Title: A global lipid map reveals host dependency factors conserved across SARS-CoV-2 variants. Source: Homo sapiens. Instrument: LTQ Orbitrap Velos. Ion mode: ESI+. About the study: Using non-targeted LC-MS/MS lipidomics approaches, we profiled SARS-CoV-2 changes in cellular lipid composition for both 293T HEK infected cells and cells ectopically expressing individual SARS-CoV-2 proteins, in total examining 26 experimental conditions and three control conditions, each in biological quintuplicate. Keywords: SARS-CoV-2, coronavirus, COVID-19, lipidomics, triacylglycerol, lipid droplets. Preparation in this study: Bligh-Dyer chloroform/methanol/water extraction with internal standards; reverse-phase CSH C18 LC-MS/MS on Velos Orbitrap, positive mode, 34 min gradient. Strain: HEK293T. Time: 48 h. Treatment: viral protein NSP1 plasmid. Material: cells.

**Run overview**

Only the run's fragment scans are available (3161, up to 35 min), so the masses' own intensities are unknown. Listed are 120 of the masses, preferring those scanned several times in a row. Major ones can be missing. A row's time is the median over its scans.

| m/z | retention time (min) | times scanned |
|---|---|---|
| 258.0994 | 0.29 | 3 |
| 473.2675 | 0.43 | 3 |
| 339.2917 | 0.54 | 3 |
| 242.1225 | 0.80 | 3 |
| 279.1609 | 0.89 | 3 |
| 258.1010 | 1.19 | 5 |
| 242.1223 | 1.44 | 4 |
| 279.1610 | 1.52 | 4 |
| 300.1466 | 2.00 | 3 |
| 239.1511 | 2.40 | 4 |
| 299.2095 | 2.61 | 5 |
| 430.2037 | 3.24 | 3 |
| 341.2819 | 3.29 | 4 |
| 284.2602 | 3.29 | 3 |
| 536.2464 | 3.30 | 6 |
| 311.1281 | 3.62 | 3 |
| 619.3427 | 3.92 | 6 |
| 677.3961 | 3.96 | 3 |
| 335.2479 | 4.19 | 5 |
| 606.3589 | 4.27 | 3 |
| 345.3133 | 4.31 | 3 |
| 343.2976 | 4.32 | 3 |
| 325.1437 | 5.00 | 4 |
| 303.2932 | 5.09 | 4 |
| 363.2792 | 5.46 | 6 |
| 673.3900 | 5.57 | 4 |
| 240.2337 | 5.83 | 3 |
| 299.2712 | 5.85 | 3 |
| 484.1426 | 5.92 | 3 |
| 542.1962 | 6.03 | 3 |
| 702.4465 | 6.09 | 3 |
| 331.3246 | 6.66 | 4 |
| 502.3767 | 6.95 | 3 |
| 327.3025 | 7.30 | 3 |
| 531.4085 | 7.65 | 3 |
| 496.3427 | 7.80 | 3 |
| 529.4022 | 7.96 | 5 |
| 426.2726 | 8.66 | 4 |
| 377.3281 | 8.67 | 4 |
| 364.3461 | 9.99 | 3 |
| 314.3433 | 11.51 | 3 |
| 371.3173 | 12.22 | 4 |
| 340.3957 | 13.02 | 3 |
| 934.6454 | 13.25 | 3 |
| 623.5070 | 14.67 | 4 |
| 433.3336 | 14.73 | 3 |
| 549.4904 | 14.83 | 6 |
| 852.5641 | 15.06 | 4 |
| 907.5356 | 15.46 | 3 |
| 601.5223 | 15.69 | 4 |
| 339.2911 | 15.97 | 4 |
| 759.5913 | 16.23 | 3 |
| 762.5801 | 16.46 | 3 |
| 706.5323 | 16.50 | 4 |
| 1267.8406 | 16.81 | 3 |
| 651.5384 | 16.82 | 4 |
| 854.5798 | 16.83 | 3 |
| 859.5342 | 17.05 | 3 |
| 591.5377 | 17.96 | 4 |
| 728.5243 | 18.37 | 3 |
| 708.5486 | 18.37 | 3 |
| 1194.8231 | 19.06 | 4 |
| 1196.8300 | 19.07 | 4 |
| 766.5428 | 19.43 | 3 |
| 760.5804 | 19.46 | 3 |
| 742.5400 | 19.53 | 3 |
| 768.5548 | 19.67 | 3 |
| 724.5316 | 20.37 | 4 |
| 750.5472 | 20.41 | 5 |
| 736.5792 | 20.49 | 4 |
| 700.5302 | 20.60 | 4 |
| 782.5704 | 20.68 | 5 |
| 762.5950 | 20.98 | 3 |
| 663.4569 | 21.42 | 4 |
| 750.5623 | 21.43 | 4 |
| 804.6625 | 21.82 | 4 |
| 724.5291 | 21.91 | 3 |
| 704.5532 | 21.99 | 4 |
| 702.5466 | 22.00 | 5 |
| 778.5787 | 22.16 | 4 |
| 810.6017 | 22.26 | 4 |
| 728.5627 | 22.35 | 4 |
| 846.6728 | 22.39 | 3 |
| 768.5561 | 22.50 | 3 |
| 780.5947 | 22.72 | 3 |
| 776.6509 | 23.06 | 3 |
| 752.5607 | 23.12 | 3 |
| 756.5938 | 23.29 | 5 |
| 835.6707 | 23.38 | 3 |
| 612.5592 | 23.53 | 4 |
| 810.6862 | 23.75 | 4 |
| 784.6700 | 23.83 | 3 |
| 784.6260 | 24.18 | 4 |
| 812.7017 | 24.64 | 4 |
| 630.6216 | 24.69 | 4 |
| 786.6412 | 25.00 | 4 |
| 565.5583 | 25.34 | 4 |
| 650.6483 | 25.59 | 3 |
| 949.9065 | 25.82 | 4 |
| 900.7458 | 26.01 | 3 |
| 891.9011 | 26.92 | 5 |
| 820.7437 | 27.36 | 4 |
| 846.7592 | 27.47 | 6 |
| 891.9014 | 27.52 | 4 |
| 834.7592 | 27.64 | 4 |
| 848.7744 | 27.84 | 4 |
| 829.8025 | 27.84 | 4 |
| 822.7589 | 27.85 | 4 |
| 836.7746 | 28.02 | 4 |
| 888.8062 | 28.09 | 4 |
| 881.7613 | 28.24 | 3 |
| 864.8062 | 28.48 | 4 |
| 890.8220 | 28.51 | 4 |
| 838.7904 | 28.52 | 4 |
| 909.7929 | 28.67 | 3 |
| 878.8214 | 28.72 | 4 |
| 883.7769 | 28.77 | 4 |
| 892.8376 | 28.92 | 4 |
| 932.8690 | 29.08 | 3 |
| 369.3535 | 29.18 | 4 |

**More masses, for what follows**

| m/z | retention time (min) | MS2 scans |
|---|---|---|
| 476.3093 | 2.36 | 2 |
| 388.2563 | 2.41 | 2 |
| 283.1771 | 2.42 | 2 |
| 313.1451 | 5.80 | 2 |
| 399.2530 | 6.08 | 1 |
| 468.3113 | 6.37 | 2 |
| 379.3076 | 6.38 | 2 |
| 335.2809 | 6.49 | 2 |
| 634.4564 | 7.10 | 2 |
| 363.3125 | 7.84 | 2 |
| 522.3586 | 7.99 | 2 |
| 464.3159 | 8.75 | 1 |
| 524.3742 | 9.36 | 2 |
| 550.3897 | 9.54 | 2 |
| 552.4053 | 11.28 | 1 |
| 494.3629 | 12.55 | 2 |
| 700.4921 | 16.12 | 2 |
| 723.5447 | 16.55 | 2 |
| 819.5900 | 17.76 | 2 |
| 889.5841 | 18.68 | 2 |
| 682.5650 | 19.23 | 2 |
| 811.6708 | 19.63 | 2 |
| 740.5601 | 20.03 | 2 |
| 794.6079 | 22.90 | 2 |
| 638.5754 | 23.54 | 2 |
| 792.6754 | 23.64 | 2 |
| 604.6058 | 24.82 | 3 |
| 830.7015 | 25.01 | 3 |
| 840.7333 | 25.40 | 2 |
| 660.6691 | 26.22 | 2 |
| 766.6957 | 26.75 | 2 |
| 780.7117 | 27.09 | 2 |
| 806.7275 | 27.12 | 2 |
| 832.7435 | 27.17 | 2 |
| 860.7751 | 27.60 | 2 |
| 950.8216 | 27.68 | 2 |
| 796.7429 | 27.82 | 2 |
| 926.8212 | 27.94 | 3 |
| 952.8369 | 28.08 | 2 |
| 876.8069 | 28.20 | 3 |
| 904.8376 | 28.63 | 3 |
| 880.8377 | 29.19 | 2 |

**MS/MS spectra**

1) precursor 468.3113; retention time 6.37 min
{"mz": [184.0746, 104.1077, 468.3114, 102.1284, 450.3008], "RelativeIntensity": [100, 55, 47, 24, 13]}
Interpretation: LPC 14:0, C22H46NO7P, [M+H]+; lysophosphatidylcholine by its class-specific fragments.
Assigned peaks:
468.3114 C22H47NO7P+ precursor
450.3008 C22H45NO6P+ (H2O lost)
184.0746 C5H15NO4P+
104.1077 C5H14NO+
102.1284 C6H16N+

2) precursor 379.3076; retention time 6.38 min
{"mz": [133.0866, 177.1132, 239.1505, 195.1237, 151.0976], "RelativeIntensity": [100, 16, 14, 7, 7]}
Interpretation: [M+H]+ of C20H42O6; a weak lead is 2-[2-[2-[2-(2-decoxyethoxy)ethoxy]ethoxy]ethoxy]ethanol, CCCCCCCCCCOCCOCCOCCOCCOCCO or something close to it. Confidence 0.58. Likely class: Organooxygen compounds.
Assigned peaks:
239.1505 C10H23O6+
195.1237 C8H19O5+
177.1132 C8H17O4+
151.0976 C6H15O4+
133.0866 C6H13O3+

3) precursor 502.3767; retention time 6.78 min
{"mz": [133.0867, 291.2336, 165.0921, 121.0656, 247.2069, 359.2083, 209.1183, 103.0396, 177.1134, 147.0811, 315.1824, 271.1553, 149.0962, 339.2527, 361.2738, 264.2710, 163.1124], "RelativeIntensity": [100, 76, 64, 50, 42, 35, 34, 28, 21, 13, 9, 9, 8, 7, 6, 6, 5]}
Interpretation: [M+NH4]+ of C27H48O7; a weak lead is CCCCCCCCCc1ccc(OCCOCCOCCOCCOCCOCCO)cc1 or something close to it. Confidence 0.51. Likely class: Benzene and substituted derivatives.
Assigned peaks:
359.2083 C18H31O7+
315.1824 C16H27O6+
271.1553 C14H23O5+
264.2710 C18H34N+
247.2069 C17H27O+
209.1183 C12H17O3+
165.0921 C10H13O2+
163.1124 C11H15O+
149.0962 C10H13O+
147.0811 C10H11O+
121.0656 C8H9O+
103.0396 C4H7O3+
Chance of each structure for C27H48O7 [M+NH4]+:
CCCCCCCCCc1ccc(OCCOCCOCCOCCOCCOCCO)cc1: 0.37
CCCCCCC(C)(C)c1ccc(OCCOCCOCCOCCOCCOCCO)cc1: 0.29
CCC(C)CCC(CC)c1ccc(OCCOCCOCCOCCOCCOCCO)cc1: 0.04
not listed: 0.30

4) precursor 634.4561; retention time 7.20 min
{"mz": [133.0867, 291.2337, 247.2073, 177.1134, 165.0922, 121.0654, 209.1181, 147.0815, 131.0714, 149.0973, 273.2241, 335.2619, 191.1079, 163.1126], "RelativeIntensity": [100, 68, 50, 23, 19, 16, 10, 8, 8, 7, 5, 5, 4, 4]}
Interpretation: [M+NH4]+ of C33H60O10: Nonoxynol-9, CCCCCCCCCc1ccc(OCCOCCOCCOCCOCCOCCOCCOCCOCCO)cc1, or an isomer much like it. Confidence 1.00. Likely class: Phenol ethers.
Assigned peaks:
291.2337 C19H31O2+
247.2073 C17H27O+
209.1181 C12H17O3+
191.1079 C12H15O2+
177.1134 C8H17O4+
165.0922 C10H13O2+
163.1126 C11H15O+
149.0973 C10H13O+
147.0815 C10H11O+
133.0867 C6H13O3+
131.0714 C6H11O3+
121.0654 C8H9O+
Chance of each structure for C33H60O10 [M+NH4]+:
Nonoxynol-9, CCCCCCCCCc1ccc(OCCOCCOCCOCCOCCOCCOCCOCCOCCO)cc1: 0.38
CCC(C)CC(C)(CC)c1ccc(OCCOCCOCCOCCOCCOCCOCCOCCOCCO)cc1: 0.06
CCC(C)CCC(CC)c1ccc(OCCOCCOCCOCCOCCOCCOCCOCCOCCO)cc1: 0.05
CCCCCCC(C)(C)c1ccc(OCCOCCOCCOCCOCCOCCOCCOCCOCCO)cc1: 0.04
not listed: 0.47

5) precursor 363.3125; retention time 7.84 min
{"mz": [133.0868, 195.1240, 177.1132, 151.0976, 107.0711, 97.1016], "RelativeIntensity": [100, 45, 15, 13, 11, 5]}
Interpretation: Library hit: 3,6,9,12-Tetraoxatetracosan-1-ol; C20H42O5; [M+H]+; CCCCCCCCCCCCOCCOCCOCCOCCO. The spectrum does not place double bonds or branches.
Assigned peaks:
195.1240 C8H19O5+
151.0976 C6H15O4+

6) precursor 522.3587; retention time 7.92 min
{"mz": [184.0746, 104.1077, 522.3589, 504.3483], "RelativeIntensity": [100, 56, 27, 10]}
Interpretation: lysophosphatidylcholine; LPC 18:1; C26H52NO7P; [M+H]+.
Assigned peaks:
522.3589 C26H53NO7P+ precursor
504.3483 C26H51NO6P+ (H2O lost)
184.0746 C5H15NO4P+
104.1077 C5H14NO+

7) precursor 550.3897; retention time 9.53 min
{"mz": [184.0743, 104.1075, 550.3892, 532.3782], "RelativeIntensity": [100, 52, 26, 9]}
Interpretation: Level 3: LPC 20:1 | C28H56NO7P | [M+H]+. The chain is known only by its carbons and double bonds.
Assigned peaks:
550.3892 C28H57NO7P+ precursor
532.3782 C28H55NO6P+ (H2O lost)
184.0743 C5H15NO4P+
104.1075 C5H14NO+

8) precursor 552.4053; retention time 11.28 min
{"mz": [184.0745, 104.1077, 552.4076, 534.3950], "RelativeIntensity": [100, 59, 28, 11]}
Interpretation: Level 3: LPC 20:0 | C28H58NO7P | [M+H]+.
Assigned peaks:
552.4076 C28H59NO7P+ precursor
534.3950 C28H57NO6P+ (H2O lost)
184.0745 C5H15NO4P+
104.1077 C5H14NO+

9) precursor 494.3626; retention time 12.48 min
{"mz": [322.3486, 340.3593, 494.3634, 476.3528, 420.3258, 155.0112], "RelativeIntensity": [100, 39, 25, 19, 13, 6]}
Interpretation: [M+H]+ of LPE O-20:1, C25H52NO6P. Confidence 0.91.
Assigned peaks:
494.3634 C25H53NO6P+ precursor
476.3528 C25H51NO5P+ (H2O lost)
420.3258 C22H47NO4P+ (C3H6O2 lost)
340.3593 C22H46NO+
322.3486 C22H44N+
155.0112 C3H8O5P+

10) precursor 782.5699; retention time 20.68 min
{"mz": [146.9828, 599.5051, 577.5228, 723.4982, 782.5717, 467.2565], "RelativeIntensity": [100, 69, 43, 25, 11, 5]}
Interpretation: [M+Na]+ of PC 34:1, C42H82NO8P. Confidence 0.97.
Assigned peaks:
782.5717 C42H82NNaO8P+ precursor
723.4982 C39H73NaO8P+ (C3H9N lost)
577.5228 C37H69O4+
467.2565 C23H41NaO6P+
146.9828 C2H5NaO4P+

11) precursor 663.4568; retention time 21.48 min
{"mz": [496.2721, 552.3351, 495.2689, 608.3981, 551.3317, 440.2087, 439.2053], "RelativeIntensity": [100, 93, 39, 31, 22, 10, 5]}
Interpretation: Likely Tris(2,4-di-tert-butylphenyl)phosphate, CC(C)(C)c1ccc(OP(=O)(Oc2ccc(C(C)(C)C)cc2C(C)(C)C)Oc2ccc(C(C)(C)C)cc2C(C)(C)C)c(C(C)(C)C)c1 (C42H63O4P, [M+H]+).

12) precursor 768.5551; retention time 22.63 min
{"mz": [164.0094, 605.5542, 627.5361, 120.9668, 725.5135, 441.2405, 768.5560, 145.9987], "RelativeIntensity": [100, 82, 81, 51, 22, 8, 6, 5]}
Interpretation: [M+Na]+ of PE 36:1, C41H80NO8P. Confidence 0.97.
Assigned peaks:
768.5560 C41H80NNaO8P+ precursor
725.5135 C39H75NaO8P+ (C2H5N lost)
627.5361 C39H72NaO4+
605.5542 C39H73O4+
441.2405 C21H39NaO6P+
164.0094 C2H8NNaO4P+
145.9987 C2H6NNaO3P+

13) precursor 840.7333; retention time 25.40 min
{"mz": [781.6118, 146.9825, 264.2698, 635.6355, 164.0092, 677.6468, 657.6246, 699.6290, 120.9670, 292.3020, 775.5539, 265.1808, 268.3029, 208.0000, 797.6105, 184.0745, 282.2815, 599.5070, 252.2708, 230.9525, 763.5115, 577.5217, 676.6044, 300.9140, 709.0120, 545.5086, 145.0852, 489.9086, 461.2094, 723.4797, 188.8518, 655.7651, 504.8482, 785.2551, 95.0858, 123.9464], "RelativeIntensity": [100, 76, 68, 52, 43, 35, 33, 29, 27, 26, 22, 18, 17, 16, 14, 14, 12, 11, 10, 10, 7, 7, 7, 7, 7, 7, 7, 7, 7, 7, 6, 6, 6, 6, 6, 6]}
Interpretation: Level 3: HexCer 44:1;O2 | C50H97NO8 | [M+H]+. Sum composition; the individual chains are not resolved.
Assigned peaks:
677.6468 C44H85O4+
635.6355 C42H83O3+
577.5217 C37H69O4+
292.3020 C20H38N+
282.2815 C18H36NO+
265.1808 C16H25O3+
264.2698 C18H34N+
252.2708 C17H34N+
95.0858 C7H11+

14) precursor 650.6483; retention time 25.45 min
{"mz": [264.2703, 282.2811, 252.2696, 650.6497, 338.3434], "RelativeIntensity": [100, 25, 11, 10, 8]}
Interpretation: Level 3: Cer 18:1;O2/24:0 | C42H83NO3 | [M+H]+.
Assigned peaks:
650.6497 C42H84NO3+ precursor
338.3434 C22H44NO+
282.2811 C18H36NO+
264.2703 C18H34N+
252.2696 C17H34N+

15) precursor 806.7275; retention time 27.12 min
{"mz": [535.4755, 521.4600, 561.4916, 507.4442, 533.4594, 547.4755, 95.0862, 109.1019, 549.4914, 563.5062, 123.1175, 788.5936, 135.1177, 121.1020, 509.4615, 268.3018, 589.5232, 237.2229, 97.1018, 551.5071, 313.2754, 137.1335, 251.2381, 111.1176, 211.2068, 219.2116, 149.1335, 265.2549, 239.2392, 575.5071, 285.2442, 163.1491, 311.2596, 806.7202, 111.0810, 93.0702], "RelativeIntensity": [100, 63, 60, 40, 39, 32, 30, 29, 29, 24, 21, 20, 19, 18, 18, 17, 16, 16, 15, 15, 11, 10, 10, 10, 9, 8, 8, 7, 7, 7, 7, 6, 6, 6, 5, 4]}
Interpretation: Level 3: TG 47:2 | C50H92O6 | [M+NH4]+. Sum composition; the individual chains are not resolved.
Assigned peaks:
806.7202 C50H96NO6+ precursor
589.5232 C38H69O4+
575.5071 C37H67O4+
563.5062 C36H67O4+
561.4916 C36H65O4+
551.5071 C35H67O4+
549.4914 C35H65O4+
547.4755 C35H63O4+
535.4755 C34H63O4+
533.4594 C34H61O4+
521.4600 C33H61O4+
507.4442 C32H59O4+
313.2754 C19H37O3+
311.2596 C19H35O3+
285.2442 C17H33O3+
268.3018 C18H38N+
265.2549 C18H33O+
251.2381 C17H31O+
239.2392 C16H31O+
237.2229 C16H29O+
219.2116 C16H27+
211.2068 C14H27O+
163.1491 C12H19+
149.1335 C11H17+
137.1335 C10H17+
135.1177 C10H15+
123.1175 C9H15+
121.1020 C9H13+
111.1176 C8H15+
111.0810 C7H11O+
109.1019 C8H13+
97.1018 C7H13+
95.0862 C7H11+
93.0702 C7H9+

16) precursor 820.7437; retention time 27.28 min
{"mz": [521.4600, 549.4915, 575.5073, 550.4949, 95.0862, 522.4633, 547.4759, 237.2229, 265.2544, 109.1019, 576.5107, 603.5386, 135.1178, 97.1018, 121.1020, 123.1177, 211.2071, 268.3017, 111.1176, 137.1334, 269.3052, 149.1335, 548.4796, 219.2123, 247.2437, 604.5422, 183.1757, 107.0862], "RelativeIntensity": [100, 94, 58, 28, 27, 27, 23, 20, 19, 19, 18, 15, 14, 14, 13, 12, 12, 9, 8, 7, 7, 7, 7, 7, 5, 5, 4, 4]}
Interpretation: Lipid: TG 48:2 (C51H94O6, [M+NH4]+).
Assigned peaks:
603.5386 C39H71O4+
575.5073 C37H67O4+
549.4915 C35H65O4+
547.4759 C35H63O4+
521.4600 C33H61O4+
268.3017 C18H38N+
265.2544 C18H33O+
247.2437 C18H31+
237.2229 C16H29O+
219.2123 C16H27+
211.2071 C14H27O+
183.1757 C12H23O+
149.1335 C11H17+
137.1334 C10H17+
135.1178 C10H15+
123.1177 C9H15+
121.1020 C9H13+
111.1176 C8H15+
109.1019 C8H13+
107.0862 C8H11+
97.1018 C7H13+
95.0862 C7H11+

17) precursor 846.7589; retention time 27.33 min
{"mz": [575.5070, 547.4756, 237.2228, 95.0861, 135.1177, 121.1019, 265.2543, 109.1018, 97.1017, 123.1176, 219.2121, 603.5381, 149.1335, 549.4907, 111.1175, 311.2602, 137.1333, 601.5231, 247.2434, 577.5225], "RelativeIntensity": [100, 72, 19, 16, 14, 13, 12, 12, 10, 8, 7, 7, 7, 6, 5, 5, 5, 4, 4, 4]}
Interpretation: Level 3: TG 50:3 | C53H96O6 | [M+NH4]+.
Assigned peaks:
603.5381 C39H71O4+
601.5231 C39H69O4+
577.5225 C37H69O4+
575.5070 C37H67O4+
549.4907 C35H65O4+
547.4756 C35H63O4+
311.2602 C19H35O3+
265.2543 C18H33O+
247.2434 C18H31+
237.2228 C16H29O+
219.2121 C16H27+
149.1335 C11H17+
137.1333 C10H17+
135.1177 C10H15+
123.1176 C9H15+
121.1019 C9H13+
111.1175 C8H15+
109.1018 C8H13+
97.1017 C7H13+
95.0861 C7H11+

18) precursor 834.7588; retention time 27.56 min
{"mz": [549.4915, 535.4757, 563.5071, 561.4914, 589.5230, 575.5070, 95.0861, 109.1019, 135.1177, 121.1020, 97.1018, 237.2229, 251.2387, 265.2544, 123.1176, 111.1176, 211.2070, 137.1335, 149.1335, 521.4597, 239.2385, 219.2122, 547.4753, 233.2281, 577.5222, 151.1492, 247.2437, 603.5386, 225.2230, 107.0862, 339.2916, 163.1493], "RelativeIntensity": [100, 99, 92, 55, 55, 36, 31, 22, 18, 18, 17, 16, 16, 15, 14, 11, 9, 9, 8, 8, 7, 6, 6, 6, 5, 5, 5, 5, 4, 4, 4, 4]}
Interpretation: Level 3: TG 49:2 | C52H96O6 | [M+NH4]+.
Assigned peaks:
603.5386 C39H71O4+
589.5230 C38H69O4+
577.5222 C37H69O4+
575.5070 C37H67O4+
563.5071 C36H67O4+
561.4914 C36H65O4+
549.4915 C35H65O4+
547.4753 C35H63O4+
535.4757 C34H63O4+
521.4597 C33H61O4+
339.2916 C21H39O3+
265.2544 C18H33O+
251.2387 C17H31O+
247.2437 C18H31+
239.2385 C16H31O+
237.2229 C16H29O+
233.2281 C17H29+
225.2230 C15H29O+
219.2122 C16H27+
211.2070 C14H27O+
163.1493 C12H19+
151.1492 C11H19+
149.1335 C11H17+
137.1335 C10H17+
135.1177 C10H15+
123.1176 C9H15+
121.1020 C9H13+
111.1176 C8H15+
109.1019 C8H13+
107.0862 C8H11+
97.1018 C7H13+
95.0861 C7H11+

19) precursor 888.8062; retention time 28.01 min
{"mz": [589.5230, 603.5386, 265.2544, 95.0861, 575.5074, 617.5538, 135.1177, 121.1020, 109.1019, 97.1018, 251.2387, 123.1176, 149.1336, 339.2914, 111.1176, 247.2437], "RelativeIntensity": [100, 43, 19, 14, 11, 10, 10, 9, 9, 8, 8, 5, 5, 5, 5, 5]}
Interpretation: triacylglycerol; TG 53:3; C56H102O6; [M+NH4]+.
Assigned peaks:
617.5538 C40H73O4+
603.5386 C39H71O4+
589.5230 C38H69O4+
575.5074 C37H67O4+
339.2914 C21H39O3+
265.2544 C18H33O+
251.2387 C17H31O+
247.2437 C18H31+
149.1336 C11H17+
135.1177 C10H15+
123.1176 C9H15+
121.1020 C9H13+
111.1176 C8H15+
109.1019 C8H13+
97.1018 C7H13+
95.0861 C7H11+

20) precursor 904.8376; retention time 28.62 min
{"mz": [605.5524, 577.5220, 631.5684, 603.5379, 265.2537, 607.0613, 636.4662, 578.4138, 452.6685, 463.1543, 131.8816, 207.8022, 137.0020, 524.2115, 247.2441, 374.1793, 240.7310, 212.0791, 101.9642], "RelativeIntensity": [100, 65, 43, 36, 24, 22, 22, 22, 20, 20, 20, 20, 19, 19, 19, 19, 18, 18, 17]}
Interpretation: triacylglycerol; TG 54:2; C57H106O6; [M+NH4]+.
Assigned peaks:
631.5684 C41H75O4+
605.5524 C39H73O4+
603.5379 C39H71O4+
577.5220 C37H69O4+
265.2537 C18H33O+
247.2441 C18H31+

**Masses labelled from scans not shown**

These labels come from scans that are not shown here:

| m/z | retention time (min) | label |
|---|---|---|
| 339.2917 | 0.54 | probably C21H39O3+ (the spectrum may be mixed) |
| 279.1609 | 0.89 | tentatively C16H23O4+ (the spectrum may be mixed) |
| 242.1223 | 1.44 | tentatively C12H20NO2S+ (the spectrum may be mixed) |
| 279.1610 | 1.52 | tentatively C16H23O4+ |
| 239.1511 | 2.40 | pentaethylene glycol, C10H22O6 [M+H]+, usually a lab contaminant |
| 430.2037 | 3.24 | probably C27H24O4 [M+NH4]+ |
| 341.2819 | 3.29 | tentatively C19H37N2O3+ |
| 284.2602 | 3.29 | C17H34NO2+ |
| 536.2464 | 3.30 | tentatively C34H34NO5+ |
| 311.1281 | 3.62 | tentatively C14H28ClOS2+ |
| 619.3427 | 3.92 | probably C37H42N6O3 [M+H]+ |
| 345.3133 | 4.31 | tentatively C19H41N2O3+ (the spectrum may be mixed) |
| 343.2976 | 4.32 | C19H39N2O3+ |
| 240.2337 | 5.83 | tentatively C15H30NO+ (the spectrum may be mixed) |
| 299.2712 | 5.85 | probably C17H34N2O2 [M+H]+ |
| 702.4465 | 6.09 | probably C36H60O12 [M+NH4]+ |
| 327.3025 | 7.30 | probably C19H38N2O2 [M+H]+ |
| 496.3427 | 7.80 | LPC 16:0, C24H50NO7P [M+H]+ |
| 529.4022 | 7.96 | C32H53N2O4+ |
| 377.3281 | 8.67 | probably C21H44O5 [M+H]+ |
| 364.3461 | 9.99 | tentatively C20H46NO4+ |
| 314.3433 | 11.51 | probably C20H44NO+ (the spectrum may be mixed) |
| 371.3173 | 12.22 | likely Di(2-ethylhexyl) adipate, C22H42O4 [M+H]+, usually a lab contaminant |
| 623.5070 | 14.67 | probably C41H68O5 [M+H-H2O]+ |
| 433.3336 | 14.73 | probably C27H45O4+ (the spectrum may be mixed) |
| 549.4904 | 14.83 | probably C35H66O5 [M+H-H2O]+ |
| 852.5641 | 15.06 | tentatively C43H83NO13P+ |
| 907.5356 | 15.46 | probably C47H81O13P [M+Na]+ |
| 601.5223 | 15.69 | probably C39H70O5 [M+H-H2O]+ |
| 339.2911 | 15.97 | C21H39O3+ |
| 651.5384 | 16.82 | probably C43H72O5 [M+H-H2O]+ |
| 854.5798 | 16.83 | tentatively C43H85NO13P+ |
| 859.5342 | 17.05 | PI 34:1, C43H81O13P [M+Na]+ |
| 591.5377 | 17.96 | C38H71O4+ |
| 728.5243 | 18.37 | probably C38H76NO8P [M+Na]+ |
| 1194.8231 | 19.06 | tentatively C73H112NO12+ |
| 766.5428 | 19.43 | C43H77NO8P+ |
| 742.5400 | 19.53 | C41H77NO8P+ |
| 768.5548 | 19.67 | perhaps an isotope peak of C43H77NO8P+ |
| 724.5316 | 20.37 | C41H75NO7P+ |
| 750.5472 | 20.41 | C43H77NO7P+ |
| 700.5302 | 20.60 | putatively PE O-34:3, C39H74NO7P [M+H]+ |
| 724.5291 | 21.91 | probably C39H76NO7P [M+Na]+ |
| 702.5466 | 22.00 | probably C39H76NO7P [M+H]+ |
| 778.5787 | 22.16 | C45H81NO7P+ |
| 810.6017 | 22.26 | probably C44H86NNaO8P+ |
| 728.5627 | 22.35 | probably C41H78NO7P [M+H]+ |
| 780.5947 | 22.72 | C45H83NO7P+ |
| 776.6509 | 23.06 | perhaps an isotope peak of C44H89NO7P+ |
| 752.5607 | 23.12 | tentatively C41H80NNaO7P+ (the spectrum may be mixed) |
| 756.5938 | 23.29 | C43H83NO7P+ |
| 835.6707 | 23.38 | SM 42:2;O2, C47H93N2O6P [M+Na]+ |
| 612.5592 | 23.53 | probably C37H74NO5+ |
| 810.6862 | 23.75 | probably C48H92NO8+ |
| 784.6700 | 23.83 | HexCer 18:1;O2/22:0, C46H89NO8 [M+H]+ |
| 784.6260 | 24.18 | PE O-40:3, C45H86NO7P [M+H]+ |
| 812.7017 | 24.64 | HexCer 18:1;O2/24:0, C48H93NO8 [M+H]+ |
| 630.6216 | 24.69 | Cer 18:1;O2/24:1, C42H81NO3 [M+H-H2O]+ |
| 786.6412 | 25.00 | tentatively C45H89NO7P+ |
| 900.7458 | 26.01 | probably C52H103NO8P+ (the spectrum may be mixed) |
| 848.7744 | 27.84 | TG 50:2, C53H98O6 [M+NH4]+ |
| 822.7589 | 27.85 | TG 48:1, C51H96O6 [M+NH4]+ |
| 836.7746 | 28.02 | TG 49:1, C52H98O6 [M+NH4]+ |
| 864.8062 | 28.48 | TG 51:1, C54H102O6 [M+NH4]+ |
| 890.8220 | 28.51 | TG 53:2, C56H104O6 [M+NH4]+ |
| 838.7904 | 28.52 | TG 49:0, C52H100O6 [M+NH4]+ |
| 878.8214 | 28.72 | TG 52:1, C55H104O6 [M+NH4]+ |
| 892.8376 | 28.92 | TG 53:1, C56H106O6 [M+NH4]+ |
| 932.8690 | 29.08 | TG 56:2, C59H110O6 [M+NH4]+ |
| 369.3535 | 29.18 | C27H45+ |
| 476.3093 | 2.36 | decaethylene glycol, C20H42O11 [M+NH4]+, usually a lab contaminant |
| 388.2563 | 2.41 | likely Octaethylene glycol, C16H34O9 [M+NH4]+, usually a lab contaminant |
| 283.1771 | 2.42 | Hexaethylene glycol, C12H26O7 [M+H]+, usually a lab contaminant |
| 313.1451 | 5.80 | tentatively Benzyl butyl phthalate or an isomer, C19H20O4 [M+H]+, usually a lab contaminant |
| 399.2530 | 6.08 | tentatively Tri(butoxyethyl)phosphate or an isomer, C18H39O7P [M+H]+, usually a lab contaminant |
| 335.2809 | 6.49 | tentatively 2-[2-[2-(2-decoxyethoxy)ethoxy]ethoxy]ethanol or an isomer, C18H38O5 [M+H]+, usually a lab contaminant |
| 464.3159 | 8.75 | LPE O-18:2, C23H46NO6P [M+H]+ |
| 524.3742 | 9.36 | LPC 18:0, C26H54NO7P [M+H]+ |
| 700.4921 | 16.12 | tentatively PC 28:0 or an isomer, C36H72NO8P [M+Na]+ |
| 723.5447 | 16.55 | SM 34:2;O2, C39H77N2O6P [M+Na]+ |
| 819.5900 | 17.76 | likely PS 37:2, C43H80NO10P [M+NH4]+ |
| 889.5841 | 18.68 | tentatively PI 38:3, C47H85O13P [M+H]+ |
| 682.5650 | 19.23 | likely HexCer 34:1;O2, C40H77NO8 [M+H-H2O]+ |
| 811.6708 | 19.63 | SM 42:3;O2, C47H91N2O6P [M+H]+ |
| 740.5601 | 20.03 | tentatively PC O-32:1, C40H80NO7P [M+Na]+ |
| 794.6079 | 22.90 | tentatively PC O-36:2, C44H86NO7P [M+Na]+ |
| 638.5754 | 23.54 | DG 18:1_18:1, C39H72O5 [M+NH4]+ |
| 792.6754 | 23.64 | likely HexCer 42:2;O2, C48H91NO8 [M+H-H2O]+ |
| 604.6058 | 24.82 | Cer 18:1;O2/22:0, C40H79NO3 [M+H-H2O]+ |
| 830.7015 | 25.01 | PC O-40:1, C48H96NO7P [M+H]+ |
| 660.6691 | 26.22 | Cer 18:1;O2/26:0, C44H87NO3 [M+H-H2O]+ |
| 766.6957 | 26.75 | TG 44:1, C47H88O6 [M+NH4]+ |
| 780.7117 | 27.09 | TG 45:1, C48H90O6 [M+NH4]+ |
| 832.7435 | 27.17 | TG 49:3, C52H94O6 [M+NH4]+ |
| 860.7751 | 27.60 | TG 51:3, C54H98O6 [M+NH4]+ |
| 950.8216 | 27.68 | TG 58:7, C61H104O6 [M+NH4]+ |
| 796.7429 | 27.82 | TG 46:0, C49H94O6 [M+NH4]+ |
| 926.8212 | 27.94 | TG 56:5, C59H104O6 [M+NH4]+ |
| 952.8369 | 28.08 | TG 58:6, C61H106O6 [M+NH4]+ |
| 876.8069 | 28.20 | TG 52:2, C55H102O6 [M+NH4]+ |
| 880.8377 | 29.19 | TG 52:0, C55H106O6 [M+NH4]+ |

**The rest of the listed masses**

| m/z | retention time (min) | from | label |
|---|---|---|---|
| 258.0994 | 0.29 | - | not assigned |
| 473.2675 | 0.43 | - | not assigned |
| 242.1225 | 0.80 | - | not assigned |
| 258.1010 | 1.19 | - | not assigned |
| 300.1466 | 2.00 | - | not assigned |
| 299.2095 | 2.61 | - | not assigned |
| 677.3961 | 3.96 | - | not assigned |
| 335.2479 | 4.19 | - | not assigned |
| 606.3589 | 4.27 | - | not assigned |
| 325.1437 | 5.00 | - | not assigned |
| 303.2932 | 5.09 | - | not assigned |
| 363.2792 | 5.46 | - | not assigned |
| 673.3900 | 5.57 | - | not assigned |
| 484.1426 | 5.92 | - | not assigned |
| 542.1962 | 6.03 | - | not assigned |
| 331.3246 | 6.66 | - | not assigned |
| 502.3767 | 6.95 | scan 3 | tentatively CCCCCCCCCc1ccc(OCCOCCOCCOCCOCCOCCO)cc1 or an isomer, C27H48O7 [M+NH4]+, usually a lab contaminant |
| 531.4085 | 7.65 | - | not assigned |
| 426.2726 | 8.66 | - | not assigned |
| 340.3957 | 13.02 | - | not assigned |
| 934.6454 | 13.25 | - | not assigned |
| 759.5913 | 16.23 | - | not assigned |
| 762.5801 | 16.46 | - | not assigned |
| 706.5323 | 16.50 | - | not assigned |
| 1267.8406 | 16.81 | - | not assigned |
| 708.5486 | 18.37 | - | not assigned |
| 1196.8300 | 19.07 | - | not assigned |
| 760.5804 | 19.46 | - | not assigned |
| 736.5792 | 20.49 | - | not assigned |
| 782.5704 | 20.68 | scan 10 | PC 34:1, C42H82NO8P [M+Na]+ |
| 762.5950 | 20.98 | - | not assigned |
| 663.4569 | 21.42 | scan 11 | likely Tris(2,4-di-tert-butylphenyl)phosphate, C42H63O4P [M+H]+, usually a lab contaminant |
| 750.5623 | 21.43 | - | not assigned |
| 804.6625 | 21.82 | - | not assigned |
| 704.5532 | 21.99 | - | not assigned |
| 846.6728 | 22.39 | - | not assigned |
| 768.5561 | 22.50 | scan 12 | PE 36:1, C41H80NO8P [M+Na]+ |
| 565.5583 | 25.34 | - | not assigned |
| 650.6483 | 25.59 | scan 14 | Cer 18:1;O2/24:0, C42H83NO3 [M+H]+ |
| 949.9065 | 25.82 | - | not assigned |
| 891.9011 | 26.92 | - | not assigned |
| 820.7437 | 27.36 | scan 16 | TG 48:2, C51H94O6 [M+NH4]+ |
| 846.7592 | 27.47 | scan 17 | TG 50:3, C53H96O6 [M+NH4]+ |
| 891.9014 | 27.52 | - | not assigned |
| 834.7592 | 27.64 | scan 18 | TG 49:2, C52H96O6 [M+NH4]+ |
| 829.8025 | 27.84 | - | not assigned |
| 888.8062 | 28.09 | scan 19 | TG 53:3, C56H102O6 [M+NH4]+ |
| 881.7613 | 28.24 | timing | probably [M+Na]+ of the molecule that gives 876.8069 (TG 52:2) |
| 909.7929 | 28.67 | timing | probably [M+Na]+ of the molecule that gives 904.8376 (TG 54:2) |
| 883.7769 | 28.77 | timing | probably [M+Na]+ of the molecule that gives 878.8214 (TG 52:1) |
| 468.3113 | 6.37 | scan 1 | LPC 14:0, C22H46NO7P [M+H]+ |
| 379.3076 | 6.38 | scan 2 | tentatively 2-[2-[2-[2-(2-decoxyethoxy)ethoxy]ethoxy]ethoxy]ethanol or an isomer, C20H42O6 [M+H]+, usually a lab contaminant |
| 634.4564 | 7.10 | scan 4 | Nonoxynol-9 or an isomer, C33H60O10 [M+NH4]+, usually a lab contaminant |
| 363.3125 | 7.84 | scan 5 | putatively 3,6,9,12-Tetraoxatetracosan-1-ol or an isomer, C20H42O5 [M+H]+, usually a lab contaminant |
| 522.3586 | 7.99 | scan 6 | LPC 18:1, C26H52NO7P [M+H]+ |
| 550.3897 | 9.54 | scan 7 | LPC 20:1, C28H56NO7P [M+H]+ |
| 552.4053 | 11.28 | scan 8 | LPC 20:0, C28H58NO7P [M+H]+ |
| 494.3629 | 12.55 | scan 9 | LPE O-20:1, C25H52NO6P [M+H]+ |
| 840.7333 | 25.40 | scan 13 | HexCer 44:1;O2, C50H97NO8 [M+H]+ |
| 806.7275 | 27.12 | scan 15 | TG 47:2, C50H92O6 [M+NH4]+ |
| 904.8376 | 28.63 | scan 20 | TG 54:2, C57H106O6 [M+NH4]+ |

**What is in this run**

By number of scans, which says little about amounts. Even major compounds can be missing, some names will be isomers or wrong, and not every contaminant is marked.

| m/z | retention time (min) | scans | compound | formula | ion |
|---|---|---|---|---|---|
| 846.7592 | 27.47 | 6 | TG 50:3 | C53H96O6 | [M+NH4]+ |
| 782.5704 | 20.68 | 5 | PC 34:1 | C42H82NO8P | [M+Na]+ |
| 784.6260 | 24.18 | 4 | PE O-40:3 | C45H86NO7P | [M+H]+ |
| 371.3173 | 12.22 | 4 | likely Di(2-ethylhexyl) adipate, usually a lab contaminant | C22H42O4 | [M+H]+ |
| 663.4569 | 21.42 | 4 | likely Tris(2,4-di-tert-butylphenyl)phosphate, usually a lab contaminant | C42H63O4P | [M+H]+ |
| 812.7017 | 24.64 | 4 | HexCer 18:1;O2/24:0 | C48H93NO8 | [M+H]+ |
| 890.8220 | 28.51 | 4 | TG 53:2 | C56H104O6 | [M+NH4]+ |
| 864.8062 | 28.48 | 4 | TG 51:1 | C54H102O6 | [M+NH4]+ |
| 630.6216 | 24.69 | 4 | Cer 18:1;O2/24:1 | C42H81NO3 | [M+H-H2O]+ |
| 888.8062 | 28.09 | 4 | TG 53:3 | C56H102O6 | [M+NH4]+ |
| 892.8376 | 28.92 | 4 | TG 53:1 | C56H106O6 | [M+NH4]+ |
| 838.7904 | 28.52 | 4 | TG 49:0 | C52H100O6 | [M+NH4]+ |
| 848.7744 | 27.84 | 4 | TG 50:2 | C53H98O6 | [M+NH4]+ |
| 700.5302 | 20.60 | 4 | putatively PE O-34:3 | C39H74NO7P | [M+H]+ |
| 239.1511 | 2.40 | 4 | pentaethylene glycol, usually a lab contaminant | C10H22O6 | [M+H]+ |
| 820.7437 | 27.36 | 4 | TG 48:2 | C51H94O6 | [M+NH4]+ |
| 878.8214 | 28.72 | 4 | TG 52:1 | C55H104O6 | [M+NH4]+ |
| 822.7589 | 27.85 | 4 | TG 48:1 | C51H96O6 | [M+NH4]+ |
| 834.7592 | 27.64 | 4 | TG 49:2 | C52H96O6 | [M+NH4]+ |
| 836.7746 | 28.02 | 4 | TG 49:1 | C52H98O6 | [M+NH4]+ |
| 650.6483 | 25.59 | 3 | Cer 18:1;O2/24:0 | C42H83NO3 | [M+H]+ |
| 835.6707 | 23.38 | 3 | SM 42:2;O2 | C47H93N2O6P | [M+Na]+ |
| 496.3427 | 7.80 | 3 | LPC 16:0 | C24H50NO7P | [M+H]+ |
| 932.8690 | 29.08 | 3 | TG 56:2 | C59H110O6 | [M+NH4]+ |
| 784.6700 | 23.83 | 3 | HexCer 18:1;O2/22:0 | C46H89NO8 | [M+H]+ |
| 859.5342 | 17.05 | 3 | PI 34:1 | C43H81O13P | [M+Na]+ |
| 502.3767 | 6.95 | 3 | tentatively CCCCCCCCCc1ccc(OCCOCCOCCOCCOCCOCCO)cc1 or an isomer, usually a lab contaminant | C27H48O7 | [M+NH4]+ |
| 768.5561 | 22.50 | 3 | PE 36:1 | C41H80NO8P | [M+Na]+ |
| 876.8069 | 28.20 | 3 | TG 52:2 | C55H102O6 | [M+NH4]+ |
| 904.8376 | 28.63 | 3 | TG 54:2 | C57H106O6 | [M+NH4]+ |
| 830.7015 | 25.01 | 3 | PC O-40:1 | C48H96NO7P | [M+H]+ |
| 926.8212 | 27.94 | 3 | TG 56:5 | C59H104O6 | [M+NH4]+ |
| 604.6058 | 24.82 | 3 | Cer 18:1;O2/22:0 | C40H79NO3 | [M+H-H2O]+ |
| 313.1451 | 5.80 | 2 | tentatively Benzyl butyl phthalate or an isomer, usually a lab contaminant | C19H20O4 | [M+H]+ |
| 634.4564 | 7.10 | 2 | Nonoxynol-9 or an isomer, usually a lab contaminant | C33H60O10 | [M+NH4]+ |
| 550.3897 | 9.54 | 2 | LPC 20:1 | C28H56NO7P | [M+H]+ |
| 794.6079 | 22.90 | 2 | tentatively PC O-36:2 | C44H86NO7P | [M+Na]+ |
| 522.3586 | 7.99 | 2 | LPC 18:1 | C26H52NO7P | [M+H]+ |
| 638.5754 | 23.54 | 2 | DG 18:1_18:1 | C39H72O5 | [M+NH4]+ |
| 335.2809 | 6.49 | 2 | tentatively 2-[2-[2-(2-decoxyethoxy)ethoxy]ethoxy]ethanol or an isomer, usually a lab contaminant | C18H38O5 | [M+H]+ |
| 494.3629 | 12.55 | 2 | LPE O-20:1 | C25H52NO6P | [M+H]+ |
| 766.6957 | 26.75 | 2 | TG 44:1 | C47H88O6 | [M+NH4]+ |
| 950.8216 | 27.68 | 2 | TG 58:7 | C61H104O6 | [M+NH4]+ |
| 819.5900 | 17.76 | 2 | likely PS 37:2 | C43H80NO10P | [M+NH4]+ |
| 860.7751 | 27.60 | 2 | TG 51:3 | C54H98O6 | [M+NH4]+ |
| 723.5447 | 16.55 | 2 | SM 34:2;O2 | C39H77N2O6P | [M+Na]+ |
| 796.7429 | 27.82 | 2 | TG 46:0 | C49H94O6 | [M+NH4]+ |
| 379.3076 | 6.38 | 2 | tentatively 2-[2-[2-[2-(2-decoxyethoxy)ethoxy]ethoxy]ethoxy]ethanol or an isomer, usually a lab contaminant | C20H42O6 | [M+H]+ |
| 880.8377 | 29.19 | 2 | TG 52:0 | C55H106O6 | [M+NH4]+ |
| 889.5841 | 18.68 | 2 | tentatively PI 38:3 | C47H85O13P | [M+H]+ |
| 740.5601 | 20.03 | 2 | tentatively PC O-32:1 | C40H80NO7P | [M+Na]+ |
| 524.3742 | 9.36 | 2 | LPC 18:0 | C26H54NO7P | [M+H]+ |
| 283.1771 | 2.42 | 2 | Hexaethylene glycol, usually a lab contaminant | C12H26O7 | [M+H]+ |
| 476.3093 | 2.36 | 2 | decaethylene glycol, usually a lab contaminant | C20H42O11 | [M+NH4]+ |
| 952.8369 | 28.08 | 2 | TG 58:6 | C61H106O6 | [M+NH4]+ |
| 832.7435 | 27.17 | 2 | TG 49:3 | C52H94O6 | [M+NH4]+ |
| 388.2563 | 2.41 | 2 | likely Octaethylene glycol, usually a lab contaminant | C16H34O9 | [M+NH4]+ |
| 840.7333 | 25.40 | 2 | HexCer 44:1;O2 | C50H97NO8 | [M+H]+ |
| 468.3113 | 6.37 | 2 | LPC 14:0 | C22H46NO7P | [M+H]+ |
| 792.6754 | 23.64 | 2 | likely HexCer 42:2;O2 | C48H91NO8 | [M+H-H2O]+ |
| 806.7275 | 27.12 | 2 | TG 47:2 | C50H92O6 | [M+NH4]+ |
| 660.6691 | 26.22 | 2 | Cer 18:1;O2/26:0 | C44H87NO3 | [M+H-H2O]+ |
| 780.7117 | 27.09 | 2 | TG 45:1 | C48H90O6 | [M+NH4]+ |
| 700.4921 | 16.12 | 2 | tentatively PC 28:0 or an isomer | C36H72NO8P | [M+Na]+ |
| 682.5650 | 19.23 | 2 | likely HexCer 34:1;O2 | C40H77NO8 | [M+H-H2O]+ |
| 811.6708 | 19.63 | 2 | SM 42:3;O2 | C47H91N2O6P | [M+H]+ |
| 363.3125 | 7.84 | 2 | putatively 3,6,9,12-Tetraoxatetracosan-1-ol or an isomer, usually a lab contaminant | C20H42O5 | [M+H]+ |
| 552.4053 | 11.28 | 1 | LPC 20:0 | C28H58NO7P | [M+H]+ |
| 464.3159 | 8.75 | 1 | LPE O-18:2 | C23H46NO6P | [M+H]+ |
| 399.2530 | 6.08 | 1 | tentatively Tri(butoxyethyl)phosphate or an isomer, usually a lab contaminant | C18H39O7P | [M+H]+ |